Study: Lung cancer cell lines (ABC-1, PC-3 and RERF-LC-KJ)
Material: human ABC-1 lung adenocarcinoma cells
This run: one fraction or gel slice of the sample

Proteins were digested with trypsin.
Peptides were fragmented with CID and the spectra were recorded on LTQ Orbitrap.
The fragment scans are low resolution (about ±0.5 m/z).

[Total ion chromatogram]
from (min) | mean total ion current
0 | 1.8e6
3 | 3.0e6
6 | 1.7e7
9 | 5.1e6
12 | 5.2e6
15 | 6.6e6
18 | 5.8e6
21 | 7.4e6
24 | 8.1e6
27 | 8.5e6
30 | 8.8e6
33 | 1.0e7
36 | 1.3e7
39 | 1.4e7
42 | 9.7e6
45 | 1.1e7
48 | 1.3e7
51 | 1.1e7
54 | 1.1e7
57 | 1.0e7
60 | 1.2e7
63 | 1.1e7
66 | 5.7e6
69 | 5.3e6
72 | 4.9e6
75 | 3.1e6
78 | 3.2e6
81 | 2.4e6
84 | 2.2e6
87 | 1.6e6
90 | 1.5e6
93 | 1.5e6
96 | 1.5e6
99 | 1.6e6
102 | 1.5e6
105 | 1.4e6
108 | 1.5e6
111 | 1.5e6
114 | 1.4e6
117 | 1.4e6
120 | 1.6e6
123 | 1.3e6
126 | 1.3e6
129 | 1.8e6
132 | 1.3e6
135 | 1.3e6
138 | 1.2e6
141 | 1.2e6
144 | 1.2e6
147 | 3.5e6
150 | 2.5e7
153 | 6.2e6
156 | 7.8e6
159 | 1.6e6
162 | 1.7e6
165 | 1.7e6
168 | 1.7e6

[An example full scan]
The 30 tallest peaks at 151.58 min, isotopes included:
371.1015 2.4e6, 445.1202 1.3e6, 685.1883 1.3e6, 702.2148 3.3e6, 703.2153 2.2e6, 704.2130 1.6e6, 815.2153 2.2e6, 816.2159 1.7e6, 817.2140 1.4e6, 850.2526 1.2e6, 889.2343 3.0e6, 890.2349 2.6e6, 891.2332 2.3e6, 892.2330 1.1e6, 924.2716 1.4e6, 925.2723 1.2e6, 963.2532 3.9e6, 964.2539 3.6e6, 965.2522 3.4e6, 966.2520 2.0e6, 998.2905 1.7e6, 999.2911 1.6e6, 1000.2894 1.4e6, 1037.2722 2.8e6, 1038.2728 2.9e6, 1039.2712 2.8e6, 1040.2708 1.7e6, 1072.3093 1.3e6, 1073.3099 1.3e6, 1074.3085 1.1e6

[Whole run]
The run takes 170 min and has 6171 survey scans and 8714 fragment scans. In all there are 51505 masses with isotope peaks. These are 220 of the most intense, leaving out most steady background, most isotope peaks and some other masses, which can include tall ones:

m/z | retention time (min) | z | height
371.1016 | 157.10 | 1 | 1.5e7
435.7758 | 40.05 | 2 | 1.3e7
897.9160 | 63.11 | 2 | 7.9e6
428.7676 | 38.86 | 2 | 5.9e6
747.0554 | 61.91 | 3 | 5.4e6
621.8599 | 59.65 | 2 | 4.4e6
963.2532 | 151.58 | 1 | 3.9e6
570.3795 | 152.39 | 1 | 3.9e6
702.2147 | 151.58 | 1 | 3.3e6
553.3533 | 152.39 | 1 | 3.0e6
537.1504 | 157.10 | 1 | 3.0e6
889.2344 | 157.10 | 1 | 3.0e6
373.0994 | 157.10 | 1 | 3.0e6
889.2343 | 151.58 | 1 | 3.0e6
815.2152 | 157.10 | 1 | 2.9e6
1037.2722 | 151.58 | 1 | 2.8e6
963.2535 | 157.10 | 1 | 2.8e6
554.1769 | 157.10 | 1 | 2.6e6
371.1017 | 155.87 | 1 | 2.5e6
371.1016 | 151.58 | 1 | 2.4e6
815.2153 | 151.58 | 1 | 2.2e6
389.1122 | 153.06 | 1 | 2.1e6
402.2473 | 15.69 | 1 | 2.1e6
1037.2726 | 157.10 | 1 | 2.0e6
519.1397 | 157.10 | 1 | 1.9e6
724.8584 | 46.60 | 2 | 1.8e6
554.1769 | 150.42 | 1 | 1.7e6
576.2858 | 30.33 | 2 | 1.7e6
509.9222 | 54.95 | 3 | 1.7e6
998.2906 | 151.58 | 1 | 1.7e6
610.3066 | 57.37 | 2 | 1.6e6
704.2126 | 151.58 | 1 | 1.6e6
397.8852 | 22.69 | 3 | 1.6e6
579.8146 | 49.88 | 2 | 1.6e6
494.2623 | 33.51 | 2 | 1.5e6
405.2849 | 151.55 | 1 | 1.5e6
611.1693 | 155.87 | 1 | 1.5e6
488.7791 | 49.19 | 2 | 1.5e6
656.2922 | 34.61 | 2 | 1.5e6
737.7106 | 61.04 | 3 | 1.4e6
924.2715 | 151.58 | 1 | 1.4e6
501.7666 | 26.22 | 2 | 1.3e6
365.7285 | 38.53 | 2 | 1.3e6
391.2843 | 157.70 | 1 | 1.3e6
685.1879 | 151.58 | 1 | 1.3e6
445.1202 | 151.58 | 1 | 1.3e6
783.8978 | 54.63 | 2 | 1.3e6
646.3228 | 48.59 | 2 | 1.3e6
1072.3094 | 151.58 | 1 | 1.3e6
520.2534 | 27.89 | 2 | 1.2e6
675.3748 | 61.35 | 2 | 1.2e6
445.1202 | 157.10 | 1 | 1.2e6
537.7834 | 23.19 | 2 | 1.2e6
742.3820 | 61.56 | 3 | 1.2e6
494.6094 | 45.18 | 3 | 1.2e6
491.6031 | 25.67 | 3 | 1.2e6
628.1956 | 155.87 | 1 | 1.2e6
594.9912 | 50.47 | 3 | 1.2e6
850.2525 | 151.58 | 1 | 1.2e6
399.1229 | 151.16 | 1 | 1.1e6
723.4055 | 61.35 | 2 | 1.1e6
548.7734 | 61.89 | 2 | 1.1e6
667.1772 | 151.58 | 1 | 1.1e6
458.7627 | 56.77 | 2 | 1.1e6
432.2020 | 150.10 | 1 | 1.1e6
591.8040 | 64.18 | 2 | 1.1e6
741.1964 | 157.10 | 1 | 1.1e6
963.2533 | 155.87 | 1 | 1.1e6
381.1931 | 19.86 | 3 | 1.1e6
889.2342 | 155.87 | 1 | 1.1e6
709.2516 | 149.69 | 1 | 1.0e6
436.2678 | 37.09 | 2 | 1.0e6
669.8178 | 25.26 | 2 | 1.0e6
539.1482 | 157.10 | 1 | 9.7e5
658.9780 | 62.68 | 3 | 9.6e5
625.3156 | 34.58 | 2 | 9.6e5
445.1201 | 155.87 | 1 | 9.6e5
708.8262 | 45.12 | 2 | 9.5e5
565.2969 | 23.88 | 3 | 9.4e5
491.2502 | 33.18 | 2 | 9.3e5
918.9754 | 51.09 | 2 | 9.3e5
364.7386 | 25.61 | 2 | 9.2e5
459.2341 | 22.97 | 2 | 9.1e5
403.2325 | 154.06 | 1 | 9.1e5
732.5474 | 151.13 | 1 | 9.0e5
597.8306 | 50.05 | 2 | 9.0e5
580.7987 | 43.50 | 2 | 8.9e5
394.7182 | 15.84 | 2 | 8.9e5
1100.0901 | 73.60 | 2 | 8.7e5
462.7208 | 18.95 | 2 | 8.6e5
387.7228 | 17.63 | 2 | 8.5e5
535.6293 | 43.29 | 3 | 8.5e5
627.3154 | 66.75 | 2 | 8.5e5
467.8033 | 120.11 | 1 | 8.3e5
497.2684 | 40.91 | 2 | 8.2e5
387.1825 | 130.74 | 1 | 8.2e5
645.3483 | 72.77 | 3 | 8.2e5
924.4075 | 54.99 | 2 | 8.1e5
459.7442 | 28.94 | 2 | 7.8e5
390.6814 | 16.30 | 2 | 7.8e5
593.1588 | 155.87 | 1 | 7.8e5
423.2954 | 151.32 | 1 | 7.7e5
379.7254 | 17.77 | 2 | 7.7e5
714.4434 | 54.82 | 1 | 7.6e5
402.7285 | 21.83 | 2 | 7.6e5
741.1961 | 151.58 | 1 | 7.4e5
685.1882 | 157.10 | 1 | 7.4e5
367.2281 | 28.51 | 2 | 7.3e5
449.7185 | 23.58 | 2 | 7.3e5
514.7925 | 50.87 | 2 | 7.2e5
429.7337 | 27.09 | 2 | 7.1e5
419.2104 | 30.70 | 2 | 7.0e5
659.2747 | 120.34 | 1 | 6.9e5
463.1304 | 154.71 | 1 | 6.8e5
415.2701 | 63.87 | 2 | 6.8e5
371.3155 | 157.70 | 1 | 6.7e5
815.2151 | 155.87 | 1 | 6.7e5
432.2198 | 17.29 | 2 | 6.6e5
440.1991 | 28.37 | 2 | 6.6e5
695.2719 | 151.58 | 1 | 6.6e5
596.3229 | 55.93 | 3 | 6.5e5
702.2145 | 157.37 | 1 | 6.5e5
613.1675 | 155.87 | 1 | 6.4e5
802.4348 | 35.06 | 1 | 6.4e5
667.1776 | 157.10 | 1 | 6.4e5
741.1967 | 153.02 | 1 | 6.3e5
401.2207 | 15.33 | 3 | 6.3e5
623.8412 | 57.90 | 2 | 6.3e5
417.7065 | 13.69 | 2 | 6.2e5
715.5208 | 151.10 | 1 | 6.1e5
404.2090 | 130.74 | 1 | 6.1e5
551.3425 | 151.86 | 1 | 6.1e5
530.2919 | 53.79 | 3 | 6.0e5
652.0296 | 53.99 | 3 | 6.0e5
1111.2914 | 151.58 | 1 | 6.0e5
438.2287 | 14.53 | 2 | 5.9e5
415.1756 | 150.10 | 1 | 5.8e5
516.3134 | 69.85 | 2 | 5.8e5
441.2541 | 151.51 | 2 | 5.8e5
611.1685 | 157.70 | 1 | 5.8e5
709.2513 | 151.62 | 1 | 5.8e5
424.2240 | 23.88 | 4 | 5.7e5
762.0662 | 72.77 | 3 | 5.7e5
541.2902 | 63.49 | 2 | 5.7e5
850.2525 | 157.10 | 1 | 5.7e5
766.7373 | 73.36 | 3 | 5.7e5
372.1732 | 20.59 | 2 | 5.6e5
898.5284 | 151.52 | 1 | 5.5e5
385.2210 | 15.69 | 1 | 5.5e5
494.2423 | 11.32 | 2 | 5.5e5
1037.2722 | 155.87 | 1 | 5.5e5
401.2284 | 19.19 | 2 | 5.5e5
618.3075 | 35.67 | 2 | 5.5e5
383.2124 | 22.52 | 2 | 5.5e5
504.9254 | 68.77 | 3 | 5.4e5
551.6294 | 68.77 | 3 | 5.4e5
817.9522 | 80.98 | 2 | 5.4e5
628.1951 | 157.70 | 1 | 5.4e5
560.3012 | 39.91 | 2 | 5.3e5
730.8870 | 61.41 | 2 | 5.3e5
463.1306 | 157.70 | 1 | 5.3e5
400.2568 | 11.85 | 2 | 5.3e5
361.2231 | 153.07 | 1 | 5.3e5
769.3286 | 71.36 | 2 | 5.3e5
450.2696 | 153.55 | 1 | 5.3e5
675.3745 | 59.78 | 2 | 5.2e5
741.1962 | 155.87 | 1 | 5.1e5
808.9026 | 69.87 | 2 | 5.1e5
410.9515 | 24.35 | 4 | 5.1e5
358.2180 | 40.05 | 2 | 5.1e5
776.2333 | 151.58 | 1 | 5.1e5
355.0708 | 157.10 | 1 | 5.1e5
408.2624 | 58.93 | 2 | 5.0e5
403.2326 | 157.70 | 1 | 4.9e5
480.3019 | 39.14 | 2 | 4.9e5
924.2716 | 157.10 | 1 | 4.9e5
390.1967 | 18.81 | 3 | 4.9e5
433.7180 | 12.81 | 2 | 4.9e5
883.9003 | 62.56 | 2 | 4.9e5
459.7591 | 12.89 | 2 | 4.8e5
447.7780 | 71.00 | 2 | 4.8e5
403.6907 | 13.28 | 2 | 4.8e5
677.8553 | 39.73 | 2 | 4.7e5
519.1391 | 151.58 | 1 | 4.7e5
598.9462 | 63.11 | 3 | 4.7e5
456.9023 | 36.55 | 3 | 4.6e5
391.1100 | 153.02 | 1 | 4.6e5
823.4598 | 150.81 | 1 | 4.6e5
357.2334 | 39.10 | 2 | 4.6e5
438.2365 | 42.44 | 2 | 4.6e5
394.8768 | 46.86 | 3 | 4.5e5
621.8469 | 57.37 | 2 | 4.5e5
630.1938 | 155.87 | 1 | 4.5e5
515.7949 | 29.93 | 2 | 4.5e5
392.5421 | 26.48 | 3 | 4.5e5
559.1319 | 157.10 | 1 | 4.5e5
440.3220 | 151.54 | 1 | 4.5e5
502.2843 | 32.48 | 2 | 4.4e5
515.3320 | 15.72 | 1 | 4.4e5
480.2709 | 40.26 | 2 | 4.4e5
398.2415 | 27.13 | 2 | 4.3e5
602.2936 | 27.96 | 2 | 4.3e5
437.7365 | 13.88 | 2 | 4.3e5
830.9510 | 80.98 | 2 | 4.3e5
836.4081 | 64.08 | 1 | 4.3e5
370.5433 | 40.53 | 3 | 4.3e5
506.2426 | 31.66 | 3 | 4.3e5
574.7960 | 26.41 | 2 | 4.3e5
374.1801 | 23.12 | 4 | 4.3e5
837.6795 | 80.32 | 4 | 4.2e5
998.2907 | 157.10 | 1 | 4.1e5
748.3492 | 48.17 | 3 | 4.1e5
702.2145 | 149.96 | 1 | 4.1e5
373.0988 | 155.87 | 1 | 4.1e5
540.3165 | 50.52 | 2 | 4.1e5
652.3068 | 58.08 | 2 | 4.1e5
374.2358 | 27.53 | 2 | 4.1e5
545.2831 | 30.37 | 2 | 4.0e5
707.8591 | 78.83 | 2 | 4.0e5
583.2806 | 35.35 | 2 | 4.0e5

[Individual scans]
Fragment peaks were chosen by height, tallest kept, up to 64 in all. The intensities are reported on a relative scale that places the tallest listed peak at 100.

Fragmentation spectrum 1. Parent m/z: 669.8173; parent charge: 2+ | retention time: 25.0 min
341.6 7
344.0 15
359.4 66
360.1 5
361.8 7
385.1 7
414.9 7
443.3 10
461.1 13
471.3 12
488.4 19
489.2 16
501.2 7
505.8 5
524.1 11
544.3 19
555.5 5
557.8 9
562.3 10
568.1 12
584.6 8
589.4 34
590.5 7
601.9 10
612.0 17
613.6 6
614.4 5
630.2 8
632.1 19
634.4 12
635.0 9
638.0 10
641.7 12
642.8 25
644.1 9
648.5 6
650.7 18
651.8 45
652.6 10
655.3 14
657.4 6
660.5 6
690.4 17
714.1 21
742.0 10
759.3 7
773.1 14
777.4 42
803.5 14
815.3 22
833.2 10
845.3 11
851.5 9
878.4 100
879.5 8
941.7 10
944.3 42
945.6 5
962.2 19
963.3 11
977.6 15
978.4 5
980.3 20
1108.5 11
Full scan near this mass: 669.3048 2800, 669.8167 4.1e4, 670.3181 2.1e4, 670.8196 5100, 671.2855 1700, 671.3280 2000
Putative peptide: ETMVTSTTEPSR
Confidence: 0.99
Other possibilities: none
From: Glucosidase 2 subunit beta (PRKCSH, P14314)
Labelled peaks: 878.4 = y8 | 359.4 = y3 | 777.4 = y7 | 589.4 = y5 | 980.3 = b9 | 488.4 = y4 | 544.3 = b5-18 | 690.4 = y6 | 977.6 = y9 | 461.1 = b4 | 471.3 = y4-17 | 1108.5 = y10 | 443.3 = b4-18 | 562.3 = b5 | 851.5 = b8 | 879.5 = y8 isotope | 590.5 = y5 isotope | 759.3 = y7-18

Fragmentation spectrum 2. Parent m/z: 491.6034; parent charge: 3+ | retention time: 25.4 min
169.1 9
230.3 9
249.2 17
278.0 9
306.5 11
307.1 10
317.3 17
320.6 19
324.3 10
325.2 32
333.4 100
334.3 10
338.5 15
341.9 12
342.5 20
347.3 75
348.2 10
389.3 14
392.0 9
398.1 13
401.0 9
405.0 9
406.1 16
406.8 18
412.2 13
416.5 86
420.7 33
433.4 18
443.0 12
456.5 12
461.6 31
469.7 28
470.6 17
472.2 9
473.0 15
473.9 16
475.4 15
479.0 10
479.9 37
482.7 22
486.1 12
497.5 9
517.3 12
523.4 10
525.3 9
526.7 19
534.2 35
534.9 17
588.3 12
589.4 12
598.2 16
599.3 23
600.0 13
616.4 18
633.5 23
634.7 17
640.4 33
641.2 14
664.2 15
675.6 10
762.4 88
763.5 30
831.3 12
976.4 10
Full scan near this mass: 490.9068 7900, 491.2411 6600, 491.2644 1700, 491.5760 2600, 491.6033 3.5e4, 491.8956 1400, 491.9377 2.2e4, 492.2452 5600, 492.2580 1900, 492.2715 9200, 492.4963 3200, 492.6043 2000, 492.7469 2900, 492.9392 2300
Putative peptide: RKPDTIEVQQMK
Confidence: 0.99
Other possibilities: none
From: Ezrin (EZR, P15311) (or a close relative)
Labelled peaks: 762.4 = y6 | 347.3 = b6-18(2+) | 534.2 = y4 | 420.7 = b7(2+) | 763.5 = y6 isotope | 633.5 = y5 | 616.4 = y5-17 | 249.2 = b4(2+) | 317.3 = y5(2+) | 406.1 = y3 | 598.2 = b5 or b10(2+) | 664.2 = b11(2+) | 517.3 = y4-17 | 976.4 = y8 | 278.0 = y2

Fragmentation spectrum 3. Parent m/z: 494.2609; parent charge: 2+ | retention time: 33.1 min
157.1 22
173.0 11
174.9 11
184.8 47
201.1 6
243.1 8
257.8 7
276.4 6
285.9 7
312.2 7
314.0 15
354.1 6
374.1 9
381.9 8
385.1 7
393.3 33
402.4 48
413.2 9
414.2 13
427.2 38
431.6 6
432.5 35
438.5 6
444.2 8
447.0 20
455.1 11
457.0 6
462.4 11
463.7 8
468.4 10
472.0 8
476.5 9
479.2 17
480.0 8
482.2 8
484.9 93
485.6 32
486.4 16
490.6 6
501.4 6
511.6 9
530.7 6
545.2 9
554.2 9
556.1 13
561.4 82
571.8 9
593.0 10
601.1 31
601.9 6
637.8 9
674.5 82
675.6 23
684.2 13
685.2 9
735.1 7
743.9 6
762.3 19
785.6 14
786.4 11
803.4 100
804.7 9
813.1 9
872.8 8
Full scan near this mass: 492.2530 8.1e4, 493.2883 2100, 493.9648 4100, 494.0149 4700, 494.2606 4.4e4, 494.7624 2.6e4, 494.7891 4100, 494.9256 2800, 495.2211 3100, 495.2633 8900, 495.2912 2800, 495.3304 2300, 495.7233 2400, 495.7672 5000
Putative peptide: ALELEQER
Confidence: 0.98
Other possibilities: none
From: Moesin (MSN, P26038)
Labelled peaks: 803.4 = y6 | 484.9 = prec-18(2+) | 674.5 = y5 | 561.4 = y4 | 402.4 = y6(2+) | 184.8 = b2 | 427.2 = b4 | 432.5 = y3 | 675.6 = y5 isotope | 157.1 = a2 or y1-18 | 314.0 = b3 | 556.1 = b5 | 684.2 = b6 | 414.2 = y3-18 | 174.9 = y1

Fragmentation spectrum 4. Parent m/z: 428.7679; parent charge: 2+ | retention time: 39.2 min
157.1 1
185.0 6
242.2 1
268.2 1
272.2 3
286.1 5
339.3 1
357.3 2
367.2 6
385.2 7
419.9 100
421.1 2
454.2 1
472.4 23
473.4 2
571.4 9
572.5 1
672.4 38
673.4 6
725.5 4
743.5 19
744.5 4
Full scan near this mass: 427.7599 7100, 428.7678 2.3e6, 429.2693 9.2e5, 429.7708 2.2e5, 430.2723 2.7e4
Putative peptide: VTIASLPR
Confidence: 0.70
Other possibilities: none
From: Inositol 1,4,5-triphosphate receptor associated 2 (IRAG2, Q12912), if the peptide is right
Labelled peaks: 419.9 = prec-18(2+) | 472.4 = y4 or b5 | 286.1 = a3 | 272.2 = y2 | 357.3 = a4 | 157.1 = y1-18

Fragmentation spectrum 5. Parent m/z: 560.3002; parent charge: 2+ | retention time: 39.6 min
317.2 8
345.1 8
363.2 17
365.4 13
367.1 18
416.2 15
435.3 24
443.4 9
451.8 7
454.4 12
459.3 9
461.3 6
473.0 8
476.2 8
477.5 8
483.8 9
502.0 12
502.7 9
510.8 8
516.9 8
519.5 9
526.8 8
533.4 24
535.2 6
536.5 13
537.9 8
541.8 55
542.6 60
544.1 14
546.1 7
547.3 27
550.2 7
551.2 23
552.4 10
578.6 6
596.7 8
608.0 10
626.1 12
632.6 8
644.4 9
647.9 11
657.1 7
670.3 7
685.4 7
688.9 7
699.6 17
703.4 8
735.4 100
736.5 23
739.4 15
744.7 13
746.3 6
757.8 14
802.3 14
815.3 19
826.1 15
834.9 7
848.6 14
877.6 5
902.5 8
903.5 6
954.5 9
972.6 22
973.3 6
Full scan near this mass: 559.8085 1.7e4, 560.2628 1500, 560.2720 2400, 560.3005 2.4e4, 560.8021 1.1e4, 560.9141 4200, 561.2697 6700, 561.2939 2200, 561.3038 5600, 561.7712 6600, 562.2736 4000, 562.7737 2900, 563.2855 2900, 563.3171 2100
Putative peptide: EAALSTALSEK
Confidence: 0.99
Other possibilities: none
From: Prelamin-A/C (LMNA, P02545)
Labelled peaks: 735.4 = y7 | 547.3 = y5 | 736.5 = y7 isotope | 551.2 = prec-18(2+) | 972.6 = y10-18 | 363.2 = y3 | 739.4 = b8-18 | 848.6 = y8 | 644.4 = b7 | 459.3 = y4-17 | 902.5 = y9-17 | 345.1 = y3-18 | 903.5 = y9-17 isotope

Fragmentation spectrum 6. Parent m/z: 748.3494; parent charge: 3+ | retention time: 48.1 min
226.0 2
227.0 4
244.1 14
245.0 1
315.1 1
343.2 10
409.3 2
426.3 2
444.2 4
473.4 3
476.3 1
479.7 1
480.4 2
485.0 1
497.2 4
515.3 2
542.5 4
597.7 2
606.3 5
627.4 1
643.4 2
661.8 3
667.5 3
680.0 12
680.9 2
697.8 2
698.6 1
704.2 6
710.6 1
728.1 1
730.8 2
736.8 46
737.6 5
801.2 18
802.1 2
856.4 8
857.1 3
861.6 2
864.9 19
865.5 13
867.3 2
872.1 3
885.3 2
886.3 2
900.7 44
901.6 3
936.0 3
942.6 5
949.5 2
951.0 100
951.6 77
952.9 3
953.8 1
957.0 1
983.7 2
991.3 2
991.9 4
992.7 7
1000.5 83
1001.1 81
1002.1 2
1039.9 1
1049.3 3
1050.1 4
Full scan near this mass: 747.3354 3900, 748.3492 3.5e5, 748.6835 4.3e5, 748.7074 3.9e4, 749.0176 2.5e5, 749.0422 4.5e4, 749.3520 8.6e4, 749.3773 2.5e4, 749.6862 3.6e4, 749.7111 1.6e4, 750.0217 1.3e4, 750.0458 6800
Putative peptide: DQVTAQEIFQDNHEDGPTAK
Confidence: 0.99
Other possibilities: none
From: X-ray repair cross-complementing protein 5 (XRCC5, P13010)
Labelled peaks: 951.0 = y17(2+) | 1000.5 = y18(2+) | 736.8 = y13(2+) | 900.7 = y16(2+) | 864.9 = y15(2+) | 801.2 = y14(2+) | 244.1 = b2 | 680.0 = y12(2+) | 343.2 = b3 | 606.3 = y11(2+) | 444.2 = b4 | 497.2 = b5-18 | 542.5 = y10(2+) | 473.4 = y5 | 426.3 = b4-18 | 643.4 = b6

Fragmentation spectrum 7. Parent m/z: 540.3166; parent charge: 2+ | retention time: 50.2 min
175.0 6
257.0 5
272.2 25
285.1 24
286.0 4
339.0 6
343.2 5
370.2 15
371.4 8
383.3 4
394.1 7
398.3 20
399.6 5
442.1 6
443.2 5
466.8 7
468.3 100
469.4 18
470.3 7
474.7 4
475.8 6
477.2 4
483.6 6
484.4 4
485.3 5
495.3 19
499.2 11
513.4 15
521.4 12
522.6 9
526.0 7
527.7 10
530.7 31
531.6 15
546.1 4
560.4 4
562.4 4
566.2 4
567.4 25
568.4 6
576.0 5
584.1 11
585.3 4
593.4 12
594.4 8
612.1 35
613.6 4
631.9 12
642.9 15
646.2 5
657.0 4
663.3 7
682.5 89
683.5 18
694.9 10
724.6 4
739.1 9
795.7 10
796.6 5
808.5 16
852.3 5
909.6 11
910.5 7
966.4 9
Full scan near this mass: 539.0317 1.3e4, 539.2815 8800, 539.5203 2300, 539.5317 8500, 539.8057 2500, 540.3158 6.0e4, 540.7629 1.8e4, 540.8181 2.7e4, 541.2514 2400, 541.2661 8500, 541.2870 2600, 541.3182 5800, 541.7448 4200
Putative peptide: IGGGIDVPVPR
Confidence: 0.99
Other possibilities: none
From: Far upstream element-binding protein 2 (KHSRP, Q92945)
Labelled peaks: 468.3 = y4 | 682.5 = y6 | 272.2 = y2 | 567.4 = y5 | 285.1 = b4 | 398.3 = b5 | 495.3 = b6-18 | 683.5 = y6 isotope | 469.4 = y4 isotope | 808.5 = b9 | 513.4 = b6 | 909.6 = y9 | 910.5 = y9 isotope | 568.4 = y5 isotope | 175.0 = y1

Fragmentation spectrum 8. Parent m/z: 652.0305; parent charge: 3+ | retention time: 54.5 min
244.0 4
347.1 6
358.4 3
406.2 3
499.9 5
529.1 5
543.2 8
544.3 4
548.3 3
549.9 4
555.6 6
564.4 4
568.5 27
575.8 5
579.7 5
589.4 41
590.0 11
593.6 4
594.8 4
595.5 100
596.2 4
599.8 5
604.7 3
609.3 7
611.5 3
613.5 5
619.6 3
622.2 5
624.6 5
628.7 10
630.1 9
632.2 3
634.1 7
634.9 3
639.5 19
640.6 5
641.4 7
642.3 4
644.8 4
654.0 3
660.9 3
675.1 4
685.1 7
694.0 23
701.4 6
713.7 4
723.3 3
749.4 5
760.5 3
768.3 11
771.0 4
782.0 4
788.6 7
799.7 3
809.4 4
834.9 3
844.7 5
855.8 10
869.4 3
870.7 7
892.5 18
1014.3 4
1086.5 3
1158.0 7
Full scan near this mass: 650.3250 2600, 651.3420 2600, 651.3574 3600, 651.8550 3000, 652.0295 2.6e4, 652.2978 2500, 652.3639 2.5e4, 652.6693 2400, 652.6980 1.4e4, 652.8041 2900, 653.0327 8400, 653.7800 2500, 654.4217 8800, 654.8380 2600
Putative peptide: VAPEEHPVLLTEAPLNPK
Confidence: 0.60
Other possibilities: VAPDEHPILLTEAPLNPK, 0.35
From: Actin, cytoplasmic 1 (ACTB, P60709) (or a close relative), if the peptide is right
Labelled peaks (best match): 595.5 = y16(3+) | 568.5 = y5 | 694.0 = b13(2+) | 639.5 = y6 | 892.5 = y16(2+) | 768.3 = y7 | 855.8 = b16(2+) | 640.6 = y6 isotope | 358.4 = y3 | 760.5 = b7 | 869.4 = y8

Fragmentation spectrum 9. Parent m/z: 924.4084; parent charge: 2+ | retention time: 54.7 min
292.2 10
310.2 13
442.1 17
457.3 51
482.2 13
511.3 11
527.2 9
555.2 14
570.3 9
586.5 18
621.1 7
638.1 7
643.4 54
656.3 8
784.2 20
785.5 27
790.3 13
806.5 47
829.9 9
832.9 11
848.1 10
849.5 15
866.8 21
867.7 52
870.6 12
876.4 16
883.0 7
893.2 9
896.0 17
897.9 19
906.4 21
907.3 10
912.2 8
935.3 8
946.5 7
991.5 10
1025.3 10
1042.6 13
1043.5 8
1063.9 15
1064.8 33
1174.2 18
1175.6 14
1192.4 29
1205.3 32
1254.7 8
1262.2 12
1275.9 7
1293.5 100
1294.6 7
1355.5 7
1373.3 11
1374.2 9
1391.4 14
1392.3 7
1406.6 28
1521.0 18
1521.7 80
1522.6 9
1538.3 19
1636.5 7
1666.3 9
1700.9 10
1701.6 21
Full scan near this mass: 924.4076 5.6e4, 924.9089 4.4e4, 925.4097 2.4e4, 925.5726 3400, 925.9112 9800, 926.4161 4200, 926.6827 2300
Putative peptide: NPDDITQEEYGEFYK
Confidence: 0.99
Other possibilities: none
From: Heat shock protein HSP 90-beta (HSP90AB1, P08238)
Labelled peaks: 1293.5 = y10 | 1521.7 = y12 | 643.4 = y5 | 867.7 = y14(2+) | 457.3 = y3 | 806.5 = y6 | 1064.8 = y8 | 1205.3 = b10 | 1192.4 = y9 | 1406.6 = y11 | 1701.6 = b14 | 784.2 = b7 | 442.1 = b4 | 1391.4 = b12 | 555.2 = b5 | 1042.6 = b9 | 310.2 = y2 | 1262.2 = b11 | 292.2 = y2-18 | 1025.3 = b9-17 | 527.2 = a5 | 1522.6 = y12 isotope | 1043.5 = b9 isotope | 656.3 = b6 | 935.3 = y7 | 1294.6 = y10 isotope | 1392.3 = b12 isotope | 638.1 = b6-18 | 1636.5 = y13

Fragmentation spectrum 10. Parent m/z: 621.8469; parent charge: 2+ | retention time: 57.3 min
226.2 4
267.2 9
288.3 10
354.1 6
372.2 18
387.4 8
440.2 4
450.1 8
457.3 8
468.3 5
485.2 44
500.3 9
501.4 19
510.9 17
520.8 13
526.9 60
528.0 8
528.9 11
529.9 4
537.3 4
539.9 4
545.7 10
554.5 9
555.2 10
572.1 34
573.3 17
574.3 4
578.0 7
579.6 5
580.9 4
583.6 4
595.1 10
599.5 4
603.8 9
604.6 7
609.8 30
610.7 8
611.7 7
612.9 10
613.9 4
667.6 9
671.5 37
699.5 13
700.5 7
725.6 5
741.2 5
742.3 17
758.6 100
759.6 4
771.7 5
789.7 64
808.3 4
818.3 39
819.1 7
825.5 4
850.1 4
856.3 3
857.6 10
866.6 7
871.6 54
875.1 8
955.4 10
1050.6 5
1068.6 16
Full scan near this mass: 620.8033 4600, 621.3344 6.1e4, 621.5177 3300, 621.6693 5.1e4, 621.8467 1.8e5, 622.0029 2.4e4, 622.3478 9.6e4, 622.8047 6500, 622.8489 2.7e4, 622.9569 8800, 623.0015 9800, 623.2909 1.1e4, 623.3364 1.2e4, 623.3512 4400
Putative peptide: DAGQISGLNVLR
Confidence: 0.99
Other possibilities: none
From: Stress-70 protein, mitochondrial (HSPA9, P38646)
Labelled peaks: 758.6 = y7 | 871.6 = y8 | 485.2 = b5 | 671.5 = y6 | 572.1 = b6 | 501.4 = y4 | 372.2 = b4 | 742.3 = b8 | 1068.6 = b11 | 528.9 = y10(2+) | 612.9 = prec-18(2+) | 288.3 = y2 | 955.4 = b10 | 555.2 = b6-17 | 500.3 = y9(2+) | 387.4 = y3 | 457.3 = a5 | 354.1 = b4-18 | 1050.6 = b11-18 | 468.3 = b5-17 | 759.6 = y7 isotope | 226.2 = b3-18 | 856.3 = b9

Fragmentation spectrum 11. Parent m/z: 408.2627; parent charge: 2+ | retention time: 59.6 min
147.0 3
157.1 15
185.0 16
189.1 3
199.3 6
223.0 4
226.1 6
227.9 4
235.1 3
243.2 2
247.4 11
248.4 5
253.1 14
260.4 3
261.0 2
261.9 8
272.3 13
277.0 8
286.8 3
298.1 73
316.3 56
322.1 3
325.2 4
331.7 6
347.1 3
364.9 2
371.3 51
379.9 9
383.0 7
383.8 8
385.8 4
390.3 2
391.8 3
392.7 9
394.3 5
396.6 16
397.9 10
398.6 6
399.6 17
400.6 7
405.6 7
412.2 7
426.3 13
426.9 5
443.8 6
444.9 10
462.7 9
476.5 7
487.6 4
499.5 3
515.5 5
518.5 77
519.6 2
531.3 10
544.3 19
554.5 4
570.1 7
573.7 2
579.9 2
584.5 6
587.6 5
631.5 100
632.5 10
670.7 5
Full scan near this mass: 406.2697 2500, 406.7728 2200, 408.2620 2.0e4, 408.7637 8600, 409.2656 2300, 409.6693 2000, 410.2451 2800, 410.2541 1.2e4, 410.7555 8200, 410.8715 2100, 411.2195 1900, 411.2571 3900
Putative peptide: ALLFVPR
Confidence: 0.85
Other possibilities: none
From: Heat shock protein HSP 90-alpha (HSP90AA1, P07900) (or a close relative)
Labelled peaks: 631.5 = y5 | 518.5 = y4 | 298.1 = b3 | 316.3 = y5(2+) | 371.3 = y3 | 544.3 = b5 | 399.6 = prec-18(2+) | 185.0 = b2 | 157.1 = a2 or y1-18 | 272.3 = y2 | 632.5 = y5 isotope | 519.6 = y4 isotope

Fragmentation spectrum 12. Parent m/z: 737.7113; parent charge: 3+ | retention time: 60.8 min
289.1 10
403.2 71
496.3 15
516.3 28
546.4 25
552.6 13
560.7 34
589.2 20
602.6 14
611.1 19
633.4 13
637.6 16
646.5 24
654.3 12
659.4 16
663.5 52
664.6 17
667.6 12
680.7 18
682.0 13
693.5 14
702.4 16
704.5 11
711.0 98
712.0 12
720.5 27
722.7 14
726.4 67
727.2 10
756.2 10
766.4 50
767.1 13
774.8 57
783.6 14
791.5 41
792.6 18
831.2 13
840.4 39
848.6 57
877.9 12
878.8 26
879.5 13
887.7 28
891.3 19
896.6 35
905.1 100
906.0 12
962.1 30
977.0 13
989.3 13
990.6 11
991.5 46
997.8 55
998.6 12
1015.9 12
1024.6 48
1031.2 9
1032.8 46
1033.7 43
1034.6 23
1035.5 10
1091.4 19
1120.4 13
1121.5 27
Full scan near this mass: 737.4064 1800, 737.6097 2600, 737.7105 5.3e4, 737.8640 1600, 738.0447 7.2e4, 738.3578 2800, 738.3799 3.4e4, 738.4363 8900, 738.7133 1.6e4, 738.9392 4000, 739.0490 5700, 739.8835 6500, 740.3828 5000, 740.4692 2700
Putative peptide: LGEHNIDVLEGNEQFINAAK
Confidence: 0.99
Other possibilities: none
From: Trypsin (P00761, Sus scrofa), a common contaminant
Labelled peaks: 905.1 = b16(2+) | 711.0 = b13(2+) | 403.2 = y4 | 774.8 = b14(2+) or y14(2+) | 848.6 = b15(2+) | 997.8 = b18(2+) | 663.5 = y6 | 991.5 = b9 | 1032.8 = b19(2+) | 791.5 = y7 | 560.7 = b10(2+) | 962.1 = b17(2+) | 516.3 = y5 | 546.4 = y10(2+) | 646.5 = b12(2+) | 611.1 = y11(2+) | 792.6 = y7 isotope | 664.6 = y6 isotope | 496.3 = b9(2+) | 831.2 = y15(2+) | 667.6 = y12(2+) | 289.1 = y3

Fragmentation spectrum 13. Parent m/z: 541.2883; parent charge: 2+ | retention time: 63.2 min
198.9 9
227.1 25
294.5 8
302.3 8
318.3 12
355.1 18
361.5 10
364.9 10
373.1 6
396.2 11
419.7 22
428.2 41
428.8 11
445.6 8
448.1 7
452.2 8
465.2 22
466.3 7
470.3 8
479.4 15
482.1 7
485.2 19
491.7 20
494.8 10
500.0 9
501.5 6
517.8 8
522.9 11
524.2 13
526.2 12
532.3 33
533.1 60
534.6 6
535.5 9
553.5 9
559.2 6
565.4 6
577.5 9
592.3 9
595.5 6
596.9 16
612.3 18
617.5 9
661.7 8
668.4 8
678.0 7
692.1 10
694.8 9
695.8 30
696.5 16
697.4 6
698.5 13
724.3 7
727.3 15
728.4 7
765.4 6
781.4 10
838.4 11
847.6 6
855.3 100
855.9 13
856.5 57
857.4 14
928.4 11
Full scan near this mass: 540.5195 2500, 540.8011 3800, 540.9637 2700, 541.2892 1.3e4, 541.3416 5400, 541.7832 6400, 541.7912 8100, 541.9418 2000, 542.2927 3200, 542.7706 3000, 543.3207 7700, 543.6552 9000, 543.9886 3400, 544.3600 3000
Putative peptide: LLQDFFNGK
Confidence: 0.99
Other possibilities: none
From: Heat shock cognate 71 kDa protein (HSPA8, P11142) (or a close relative)
Labelled peaks: 855.3 = y7 | 533.1 = prec-17(2+) | 428.2 = y7(2+) | 532.3 = prec-18(2+) | 227.1 = b2 | 465.2 = y4 | 612.3 = y5 | 355.1 = b3 | 727.3 = y6 | 318.3 = y3 | 452.2 = b4-18 | 470.3 = b4 | 466.3 = y4 isotope | 728.4 = y6 isotope | 448.1 = y4-17

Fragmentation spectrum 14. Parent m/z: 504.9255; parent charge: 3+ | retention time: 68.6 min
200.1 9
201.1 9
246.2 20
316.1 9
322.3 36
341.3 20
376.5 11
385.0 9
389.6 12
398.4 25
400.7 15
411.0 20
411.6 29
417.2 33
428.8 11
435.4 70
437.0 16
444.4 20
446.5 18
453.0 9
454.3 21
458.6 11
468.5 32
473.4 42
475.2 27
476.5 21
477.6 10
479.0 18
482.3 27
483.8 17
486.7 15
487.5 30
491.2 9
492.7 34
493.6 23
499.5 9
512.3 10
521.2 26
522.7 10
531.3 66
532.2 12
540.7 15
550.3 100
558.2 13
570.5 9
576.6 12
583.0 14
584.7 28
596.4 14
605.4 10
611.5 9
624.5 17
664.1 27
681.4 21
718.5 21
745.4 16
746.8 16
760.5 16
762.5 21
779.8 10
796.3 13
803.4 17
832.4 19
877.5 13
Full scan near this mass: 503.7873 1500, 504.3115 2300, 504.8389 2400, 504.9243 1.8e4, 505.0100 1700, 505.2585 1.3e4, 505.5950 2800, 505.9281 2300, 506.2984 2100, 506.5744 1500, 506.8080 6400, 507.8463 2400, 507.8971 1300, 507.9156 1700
Putative peptide: AKFEELNMDLFR
Confidence: 0.99
Other possibilities: none
From: Endoplasmic reticulum chaperone BiP (HSPA5, P11021)
Labelled peaks: 550.3 = y4 | 435.4 = y3 | 473.4 = b8-18(2+) | 322.3 = y2 | 417.2 = b7(2+) | 482.3 = b8(2+) | 398.4 = y6(2+) | 681.4 = y5 | 718.5 = b6 | 832.4 = b7 | 596.4 = b10(2+) | 605.4 = b5

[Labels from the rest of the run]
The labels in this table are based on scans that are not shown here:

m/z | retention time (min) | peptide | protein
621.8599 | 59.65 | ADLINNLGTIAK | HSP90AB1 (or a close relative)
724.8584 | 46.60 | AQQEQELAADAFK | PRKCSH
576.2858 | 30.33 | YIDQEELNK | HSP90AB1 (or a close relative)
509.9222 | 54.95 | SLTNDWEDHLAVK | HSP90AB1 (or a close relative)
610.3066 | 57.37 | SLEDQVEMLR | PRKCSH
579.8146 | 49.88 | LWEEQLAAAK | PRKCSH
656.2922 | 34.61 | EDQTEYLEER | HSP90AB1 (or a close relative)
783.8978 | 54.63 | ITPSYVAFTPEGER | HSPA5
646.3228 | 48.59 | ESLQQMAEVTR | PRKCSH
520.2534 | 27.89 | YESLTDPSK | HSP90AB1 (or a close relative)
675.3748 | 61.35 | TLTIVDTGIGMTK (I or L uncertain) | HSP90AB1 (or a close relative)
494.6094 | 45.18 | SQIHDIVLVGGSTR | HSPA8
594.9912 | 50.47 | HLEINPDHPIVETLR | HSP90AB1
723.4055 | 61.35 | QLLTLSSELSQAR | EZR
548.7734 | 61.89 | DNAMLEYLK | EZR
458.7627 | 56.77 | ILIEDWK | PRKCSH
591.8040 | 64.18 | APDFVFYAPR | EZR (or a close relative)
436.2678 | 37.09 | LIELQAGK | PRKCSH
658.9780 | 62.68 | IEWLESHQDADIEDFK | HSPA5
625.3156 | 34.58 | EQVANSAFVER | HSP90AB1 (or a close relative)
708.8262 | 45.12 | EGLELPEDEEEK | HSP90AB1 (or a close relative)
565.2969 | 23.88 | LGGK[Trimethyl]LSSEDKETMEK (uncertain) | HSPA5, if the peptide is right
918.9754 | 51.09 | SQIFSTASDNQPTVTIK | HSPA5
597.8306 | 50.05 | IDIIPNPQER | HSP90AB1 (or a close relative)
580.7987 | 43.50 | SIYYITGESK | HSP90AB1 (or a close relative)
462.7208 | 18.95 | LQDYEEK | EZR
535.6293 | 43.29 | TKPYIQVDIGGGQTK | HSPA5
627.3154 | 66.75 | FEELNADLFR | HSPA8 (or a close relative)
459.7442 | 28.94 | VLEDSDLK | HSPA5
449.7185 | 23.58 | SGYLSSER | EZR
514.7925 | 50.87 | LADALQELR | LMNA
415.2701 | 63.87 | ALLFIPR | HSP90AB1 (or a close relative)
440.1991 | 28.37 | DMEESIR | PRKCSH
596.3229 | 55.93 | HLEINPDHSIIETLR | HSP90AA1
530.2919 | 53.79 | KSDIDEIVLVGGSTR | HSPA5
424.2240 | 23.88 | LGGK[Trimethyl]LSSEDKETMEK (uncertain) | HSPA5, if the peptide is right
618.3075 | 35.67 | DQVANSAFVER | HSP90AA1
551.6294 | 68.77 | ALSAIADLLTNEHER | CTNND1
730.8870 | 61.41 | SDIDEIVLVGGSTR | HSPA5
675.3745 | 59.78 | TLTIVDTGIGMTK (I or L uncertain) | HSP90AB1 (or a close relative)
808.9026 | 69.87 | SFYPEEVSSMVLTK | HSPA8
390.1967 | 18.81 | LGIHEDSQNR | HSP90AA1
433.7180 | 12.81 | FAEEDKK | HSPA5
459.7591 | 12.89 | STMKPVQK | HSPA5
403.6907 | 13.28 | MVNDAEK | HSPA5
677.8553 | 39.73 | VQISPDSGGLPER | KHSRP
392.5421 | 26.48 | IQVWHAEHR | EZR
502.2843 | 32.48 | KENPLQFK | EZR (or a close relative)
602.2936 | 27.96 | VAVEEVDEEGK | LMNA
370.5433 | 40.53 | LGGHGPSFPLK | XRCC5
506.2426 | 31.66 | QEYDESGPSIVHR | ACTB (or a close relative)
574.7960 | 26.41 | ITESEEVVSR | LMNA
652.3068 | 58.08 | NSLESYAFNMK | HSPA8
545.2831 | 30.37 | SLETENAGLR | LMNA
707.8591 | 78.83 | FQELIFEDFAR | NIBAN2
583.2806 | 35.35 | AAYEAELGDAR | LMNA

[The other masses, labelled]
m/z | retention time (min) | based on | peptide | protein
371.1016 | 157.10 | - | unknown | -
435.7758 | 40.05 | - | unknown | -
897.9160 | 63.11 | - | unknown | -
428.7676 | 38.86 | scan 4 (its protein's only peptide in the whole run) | VTIASLPR (uncertain) | IRAG2, if the peptide is right (rests on one peptide)
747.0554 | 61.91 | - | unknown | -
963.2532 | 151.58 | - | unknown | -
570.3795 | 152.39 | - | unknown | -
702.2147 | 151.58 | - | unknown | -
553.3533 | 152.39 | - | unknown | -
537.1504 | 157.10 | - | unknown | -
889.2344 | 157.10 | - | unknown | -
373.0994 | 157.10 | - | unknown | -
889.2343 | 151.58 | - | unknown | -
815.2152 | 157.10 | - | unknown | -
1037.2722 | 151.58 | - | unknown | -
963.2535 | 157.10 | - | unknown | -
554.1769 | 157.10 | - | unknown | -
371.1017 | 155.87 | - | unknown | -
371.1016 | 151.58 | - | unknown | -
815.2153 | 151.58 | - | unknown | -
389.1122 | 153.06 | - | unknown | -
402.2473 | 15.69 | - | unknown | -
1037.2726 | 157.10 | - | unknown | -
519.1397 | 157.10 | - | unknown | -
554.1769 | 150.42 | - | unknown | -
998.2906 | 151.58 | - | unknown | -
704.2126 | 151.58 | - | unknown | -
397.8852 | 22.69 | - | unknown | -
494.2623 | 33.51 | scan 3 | ALELEQER | MSN
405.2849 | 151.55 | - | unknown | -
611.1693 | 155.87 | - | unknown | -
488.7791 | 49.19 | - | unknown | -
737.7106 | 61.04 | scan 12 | LGEHNIDVLEGNEQFINAAK | Trypsin (P00761) of Sus scrofa, a contaminant
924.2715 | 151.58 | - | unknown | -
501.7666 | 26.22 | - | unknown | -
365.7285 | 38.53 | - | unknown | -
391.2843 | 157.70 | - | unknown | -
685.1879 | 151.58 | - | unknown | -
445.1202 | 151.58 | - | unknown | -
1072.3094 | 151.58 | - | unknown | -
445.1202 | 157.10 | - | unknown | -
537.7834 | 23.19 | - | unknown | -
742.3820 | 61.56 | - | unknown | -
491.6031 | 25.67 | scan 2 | RKPDTIEVQQMK | EZR (or a close relative)
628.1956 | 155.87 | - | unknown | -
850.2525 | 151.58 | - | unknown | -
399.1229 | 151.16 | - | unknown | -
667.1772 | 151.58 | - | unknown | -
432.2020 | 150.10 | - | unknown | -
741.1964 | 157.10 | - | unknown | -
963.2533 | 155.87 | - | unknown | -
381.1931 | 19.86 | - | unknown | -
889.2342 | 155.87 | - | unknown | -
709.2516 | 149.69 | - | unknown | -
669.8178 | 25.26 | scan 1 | ETMVTSTTEPSR | PRKCSH
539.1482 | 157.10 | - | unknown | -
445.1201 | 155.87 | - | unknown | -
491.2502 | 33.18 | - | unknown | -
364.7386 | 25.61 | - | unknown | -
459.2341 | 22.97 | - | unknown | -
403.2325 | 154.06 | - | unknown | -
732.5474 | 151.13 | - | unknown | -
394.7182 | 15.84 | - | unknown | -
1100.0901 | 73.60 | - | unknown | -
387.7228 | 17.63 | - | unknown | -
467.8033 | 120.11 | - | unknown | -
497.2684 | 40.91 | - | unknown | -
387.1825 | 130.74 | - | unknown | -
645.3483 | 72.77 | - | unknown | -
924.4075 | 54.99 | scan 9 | NPDDITQEEYGEFYK | HSP90AB1
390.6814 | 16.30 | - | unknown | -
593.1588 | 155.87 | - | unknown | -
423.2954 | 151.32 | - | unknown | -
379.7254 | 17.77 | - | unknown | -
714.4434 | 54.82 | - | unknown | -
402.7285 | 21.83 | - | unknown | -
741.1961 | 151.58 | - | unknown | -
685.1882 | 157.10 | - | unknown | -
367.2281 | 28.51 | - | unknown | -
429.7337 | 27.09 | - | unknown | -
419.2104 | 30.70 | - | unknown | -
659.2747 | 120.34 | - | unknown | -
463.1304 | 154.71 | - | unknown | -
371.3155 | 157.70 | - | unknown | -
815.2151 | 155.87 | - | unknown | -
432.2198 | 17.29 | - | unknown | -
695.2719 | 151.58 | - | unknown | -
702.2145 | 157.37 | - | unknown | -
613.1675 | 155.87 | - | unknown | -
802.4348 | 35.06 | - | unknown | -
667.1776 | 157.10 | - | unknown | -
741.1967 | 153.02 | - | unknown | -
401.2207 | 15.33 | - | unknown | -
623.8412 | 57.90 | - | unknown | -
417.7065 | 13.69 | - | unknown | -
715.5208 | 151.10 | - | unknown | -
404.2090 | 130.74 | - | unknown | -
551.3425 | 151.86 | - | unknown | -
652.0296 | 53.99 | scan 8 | VAPEEHPVLLTEAPLNPK (uncertain) | ACTB (or a close relative), if the peptide is right
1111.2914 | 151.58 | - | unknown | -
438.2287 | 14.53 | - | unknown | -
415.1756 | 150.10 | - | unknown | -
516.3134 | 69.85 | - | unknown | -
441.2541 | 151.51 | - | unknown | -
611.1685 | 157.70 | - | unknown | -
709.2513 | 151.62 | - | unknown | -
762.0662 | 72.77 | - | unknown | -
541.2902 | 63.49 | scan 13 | LLQDFFNGK | HSPA8 (or a close relative)
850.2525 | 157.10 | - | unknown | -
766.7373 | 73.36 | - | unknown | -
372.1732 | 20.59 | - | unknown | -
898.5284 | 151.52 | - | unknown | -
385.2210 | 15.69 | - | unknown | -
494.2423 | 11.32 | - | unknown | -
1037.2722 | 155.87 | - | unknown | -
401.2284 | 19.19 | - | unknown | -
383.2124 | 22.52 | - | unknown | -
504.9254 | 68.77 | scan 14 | AKFEELNMDLFR | HSPA5
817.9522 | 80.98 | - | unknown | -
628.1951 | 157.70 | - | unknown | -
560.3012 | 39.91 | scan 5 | EAALSTALSEK | LMNA
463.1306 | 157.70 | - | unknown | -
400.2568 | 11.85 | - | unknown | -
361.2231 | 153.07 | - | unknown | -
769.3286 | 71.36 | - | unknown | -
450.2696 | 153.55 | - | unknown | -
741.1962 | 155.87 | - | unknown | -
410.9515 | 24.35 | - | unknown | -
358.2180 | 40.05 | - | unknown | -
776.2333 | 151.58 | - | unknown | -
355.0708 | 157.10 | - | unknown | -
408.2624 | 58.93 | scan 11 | ALLFVPR | HSP90AA1 (or a close relative)
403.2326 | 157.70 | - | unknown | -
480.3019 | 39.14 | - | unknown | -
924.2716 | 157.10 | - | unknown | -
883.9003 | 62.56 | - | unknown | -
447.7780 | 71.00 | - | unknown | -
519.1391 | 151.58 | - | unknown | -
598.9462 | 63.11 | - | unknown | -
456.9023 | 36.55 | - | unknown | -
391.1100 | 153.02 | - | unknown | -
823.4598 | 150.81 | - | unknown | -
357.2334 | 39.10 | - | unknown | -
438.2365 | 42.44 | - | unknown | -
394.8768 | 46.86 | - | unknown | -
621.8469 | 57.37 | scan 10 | DAGQISGLNVLR | HSPA9
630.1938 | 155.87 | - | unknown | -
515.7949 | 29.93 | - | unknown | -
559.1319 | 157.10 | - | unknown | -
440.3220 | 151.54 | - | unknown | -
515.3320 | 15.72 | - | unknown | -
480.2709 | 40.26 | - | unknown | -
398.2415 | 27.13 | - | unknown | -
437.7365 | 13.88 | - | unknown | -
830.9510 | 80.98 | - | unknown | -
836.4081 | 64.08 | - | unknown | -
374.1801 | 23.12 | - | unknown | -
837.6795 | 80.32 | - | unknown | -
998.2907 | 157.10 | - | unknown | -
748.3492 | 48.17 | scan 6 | DQVTAQEIFQDNHEDGPTAK | XRCC5
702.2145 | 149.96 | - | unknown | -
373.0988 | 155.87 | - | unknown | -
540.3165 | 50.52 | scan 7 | IGGGIDVPVPR | KHSRP
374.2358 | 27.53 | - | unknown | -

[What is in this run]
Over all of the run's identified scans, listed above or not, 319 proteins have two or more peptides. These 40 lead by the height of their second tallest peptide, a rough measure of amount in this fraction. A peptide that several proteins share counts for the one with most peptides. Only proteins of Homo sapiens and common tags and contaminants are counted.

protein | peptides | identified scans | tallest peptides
Endoplasmic reticulum chaperone BiP (HSPA5, P11021) | 33 | 76 | 4.4e6 2.3e6 1.8e6
Heat shock protein HSP 90-beta (HSP90AB1, P08238) | 28 | 54 | 4.4e6 1.7e6 1.7e6
Glucosidase 2 subunit beta (PRKCSH, P14314) | 16 | 36 | 1.8e6 1.6e6 1.6e6
Ezrin (EZR, P15311) | 22 | 43 | 1.9e6 1.5e6 1.2e6
Trypsin (P00761, Sus scrofa), a common contaminant | 4 | 16 | 8.9e6 1.4e6 1.3e6
Heat shock cognate 71 kDa protein (HSPA8, P11142) | 21 | 45 | 1.4e6 1.2e6 1.2e6
Heat shock protein HSP 90-alpha (HSP90AA1, P07900) | 14 | 26 | 6.6e5 6.5e5 5.5e5
Prelamin-A/C (LMNA, P02545) | 33 | 43 | 7.2e5 5.3e5 4.3e5
Stress-70 protein, mitochondrial (HSPA9, P38646) | 23 | 28 | 1.2e6 4.5e5 2.4e5
Far upstream element-binding protein 2 (KHSRP, Q92945) | 24 | 32 | 4.7e5 4.3e5 4.1e5
Actin, cytoplasmic 1 (ACTB, P60709) (or a close relative) | 11 | 15 | 6.0e5 4.3e5 3.3e5
Elongation factor 1-alpha 1 (EEF1A1, P68104) (or a close relative) | 10 | 13 | 4.7e5 4.2e5 3.7e5
X-ray repair cross-complementing protein 5 (XRCC5, P13010) | 7 | 9 | 4.3e5 4.1e5 3.8e5
Protein disulfide-isomerase A4 (PDIA4, P13667) | 26 | 31 | 4.0e5 3.9e5 3.4e5
Heat shock 70 kDa protein 1A (HSPA1A, P0DMV8) | 14 | 19 | 4.5e5 3.9e5 3.3e5
Protein Niban 2 (NIBAN2, Q96TA1) | 13 | 15 | 4.0e5 3.2e5 1.9e5
Radixin (RDX, P35241) | 12 | 13 | 3.7e5 3.1e5 2.2e5
Interleukin enhancer-binding factor 3 (ILF3, Q12906) | 18 | 22 | 3.3e5 3.0e5 2.7e5
Heterogeneous nuclear ribonucleoprotein M (HNRNPM, P52272) | 28 | 37 | 2.9e5 2.8e5 2.7e5
Alpha-actinin-4 (ACTN4, O43707) | 29 | 30 | 3.1e5 2.8e5 1.8e5
Src substrate cortactin (CTTN, Q14247) | 19 | 22 | 2.9e5 2.7e5 2.7e5
MICOS complex subunit MIC60 (IMMT, Q16891) | 19 | 23 | 3.2e5 2.6e5 2.4e5
Calnexin (CANX, P27824) | 15 | 19 | 3.2e5 2.4e5 1.9e5
Threonine--tRNA ligase 1, cytoplasmic (TARS1, P26639) | 16 | 20 | 3.2e5 2.3e5 2.3e5
X-ray repair cross-complementing protein 6 (XRCC6, P12956) | 14 | 16 | 2.4e5 2.3e5 2.1e5
Dipeptidyl peptidase 3 (DPP3, Q9NY33) | 10 | 10 | 2.5e5 2.3e5 1.0e5
ATP-dependent RNA helicase DDX1 (DDX1, Q92499) | 15 | 15 | 2.7e5 2.2e5 2.1e5
Epidermal growth factor receptor kinase substrate 8-like protein 2 (EPS8L2, Q9H6S3) | 12 | 12 | 2.2e5 2.1e5 1.4e5
Transketolase (TKT, P29401) | 10 | 10 | 2.3e5 2.1e5 1.8e5
Glutamine--fructose-6-phosphate aminotransferase [isomerizing] 1 (GFPT1, Q06210) | 21 | 25 | 2.1e5 2.0e5 1.9e5
Aconitate hydratase, mitochondrial (ACO2, Q99798) | 17 | 17 | 2.0e5 2.0e5 1.7e5
Importin subunit beta-1 (KPNB1, Q14974) | 14 | 16 | 2.1e5 1.9e5 1.7e5
Glycine--tRNA ligase (GARS1, P41250) | 13 | 14 | 2.2e5 1.9e5 1.8e5
Septin-9 (SEPTIN9, Q9UHD8) | 16 | 17 | 2.3e5 1.8e5 1.0e5
Keratin, type II cytoskeletal 7 (KRT7, P08729) | 14 | 16 | 2.0e5 1.8e5 1.6e5
Nucleolin (NCL, P19338) | 14 | 14 | 2.9e5 1.8e5 1.6e5
Moesin (MSN, P26038) | 12 | 14 | 1.5e6 1.8e5 1.3e5
Polyadenylate-binding protein 1 (PABPC1, P11940) | 19 | 21 | 1.9e5 1.7e5 1.3e5
Vesicle-fusing ATPase (NSF, P46459) | 20 | 20 | 1.8e5 1.7e5 1.5e5
Splicing factor, proline- and glutamine-rich (SFPQ, P23246) | 10 | 11 | 1.9e5 1.6e5 1.1e5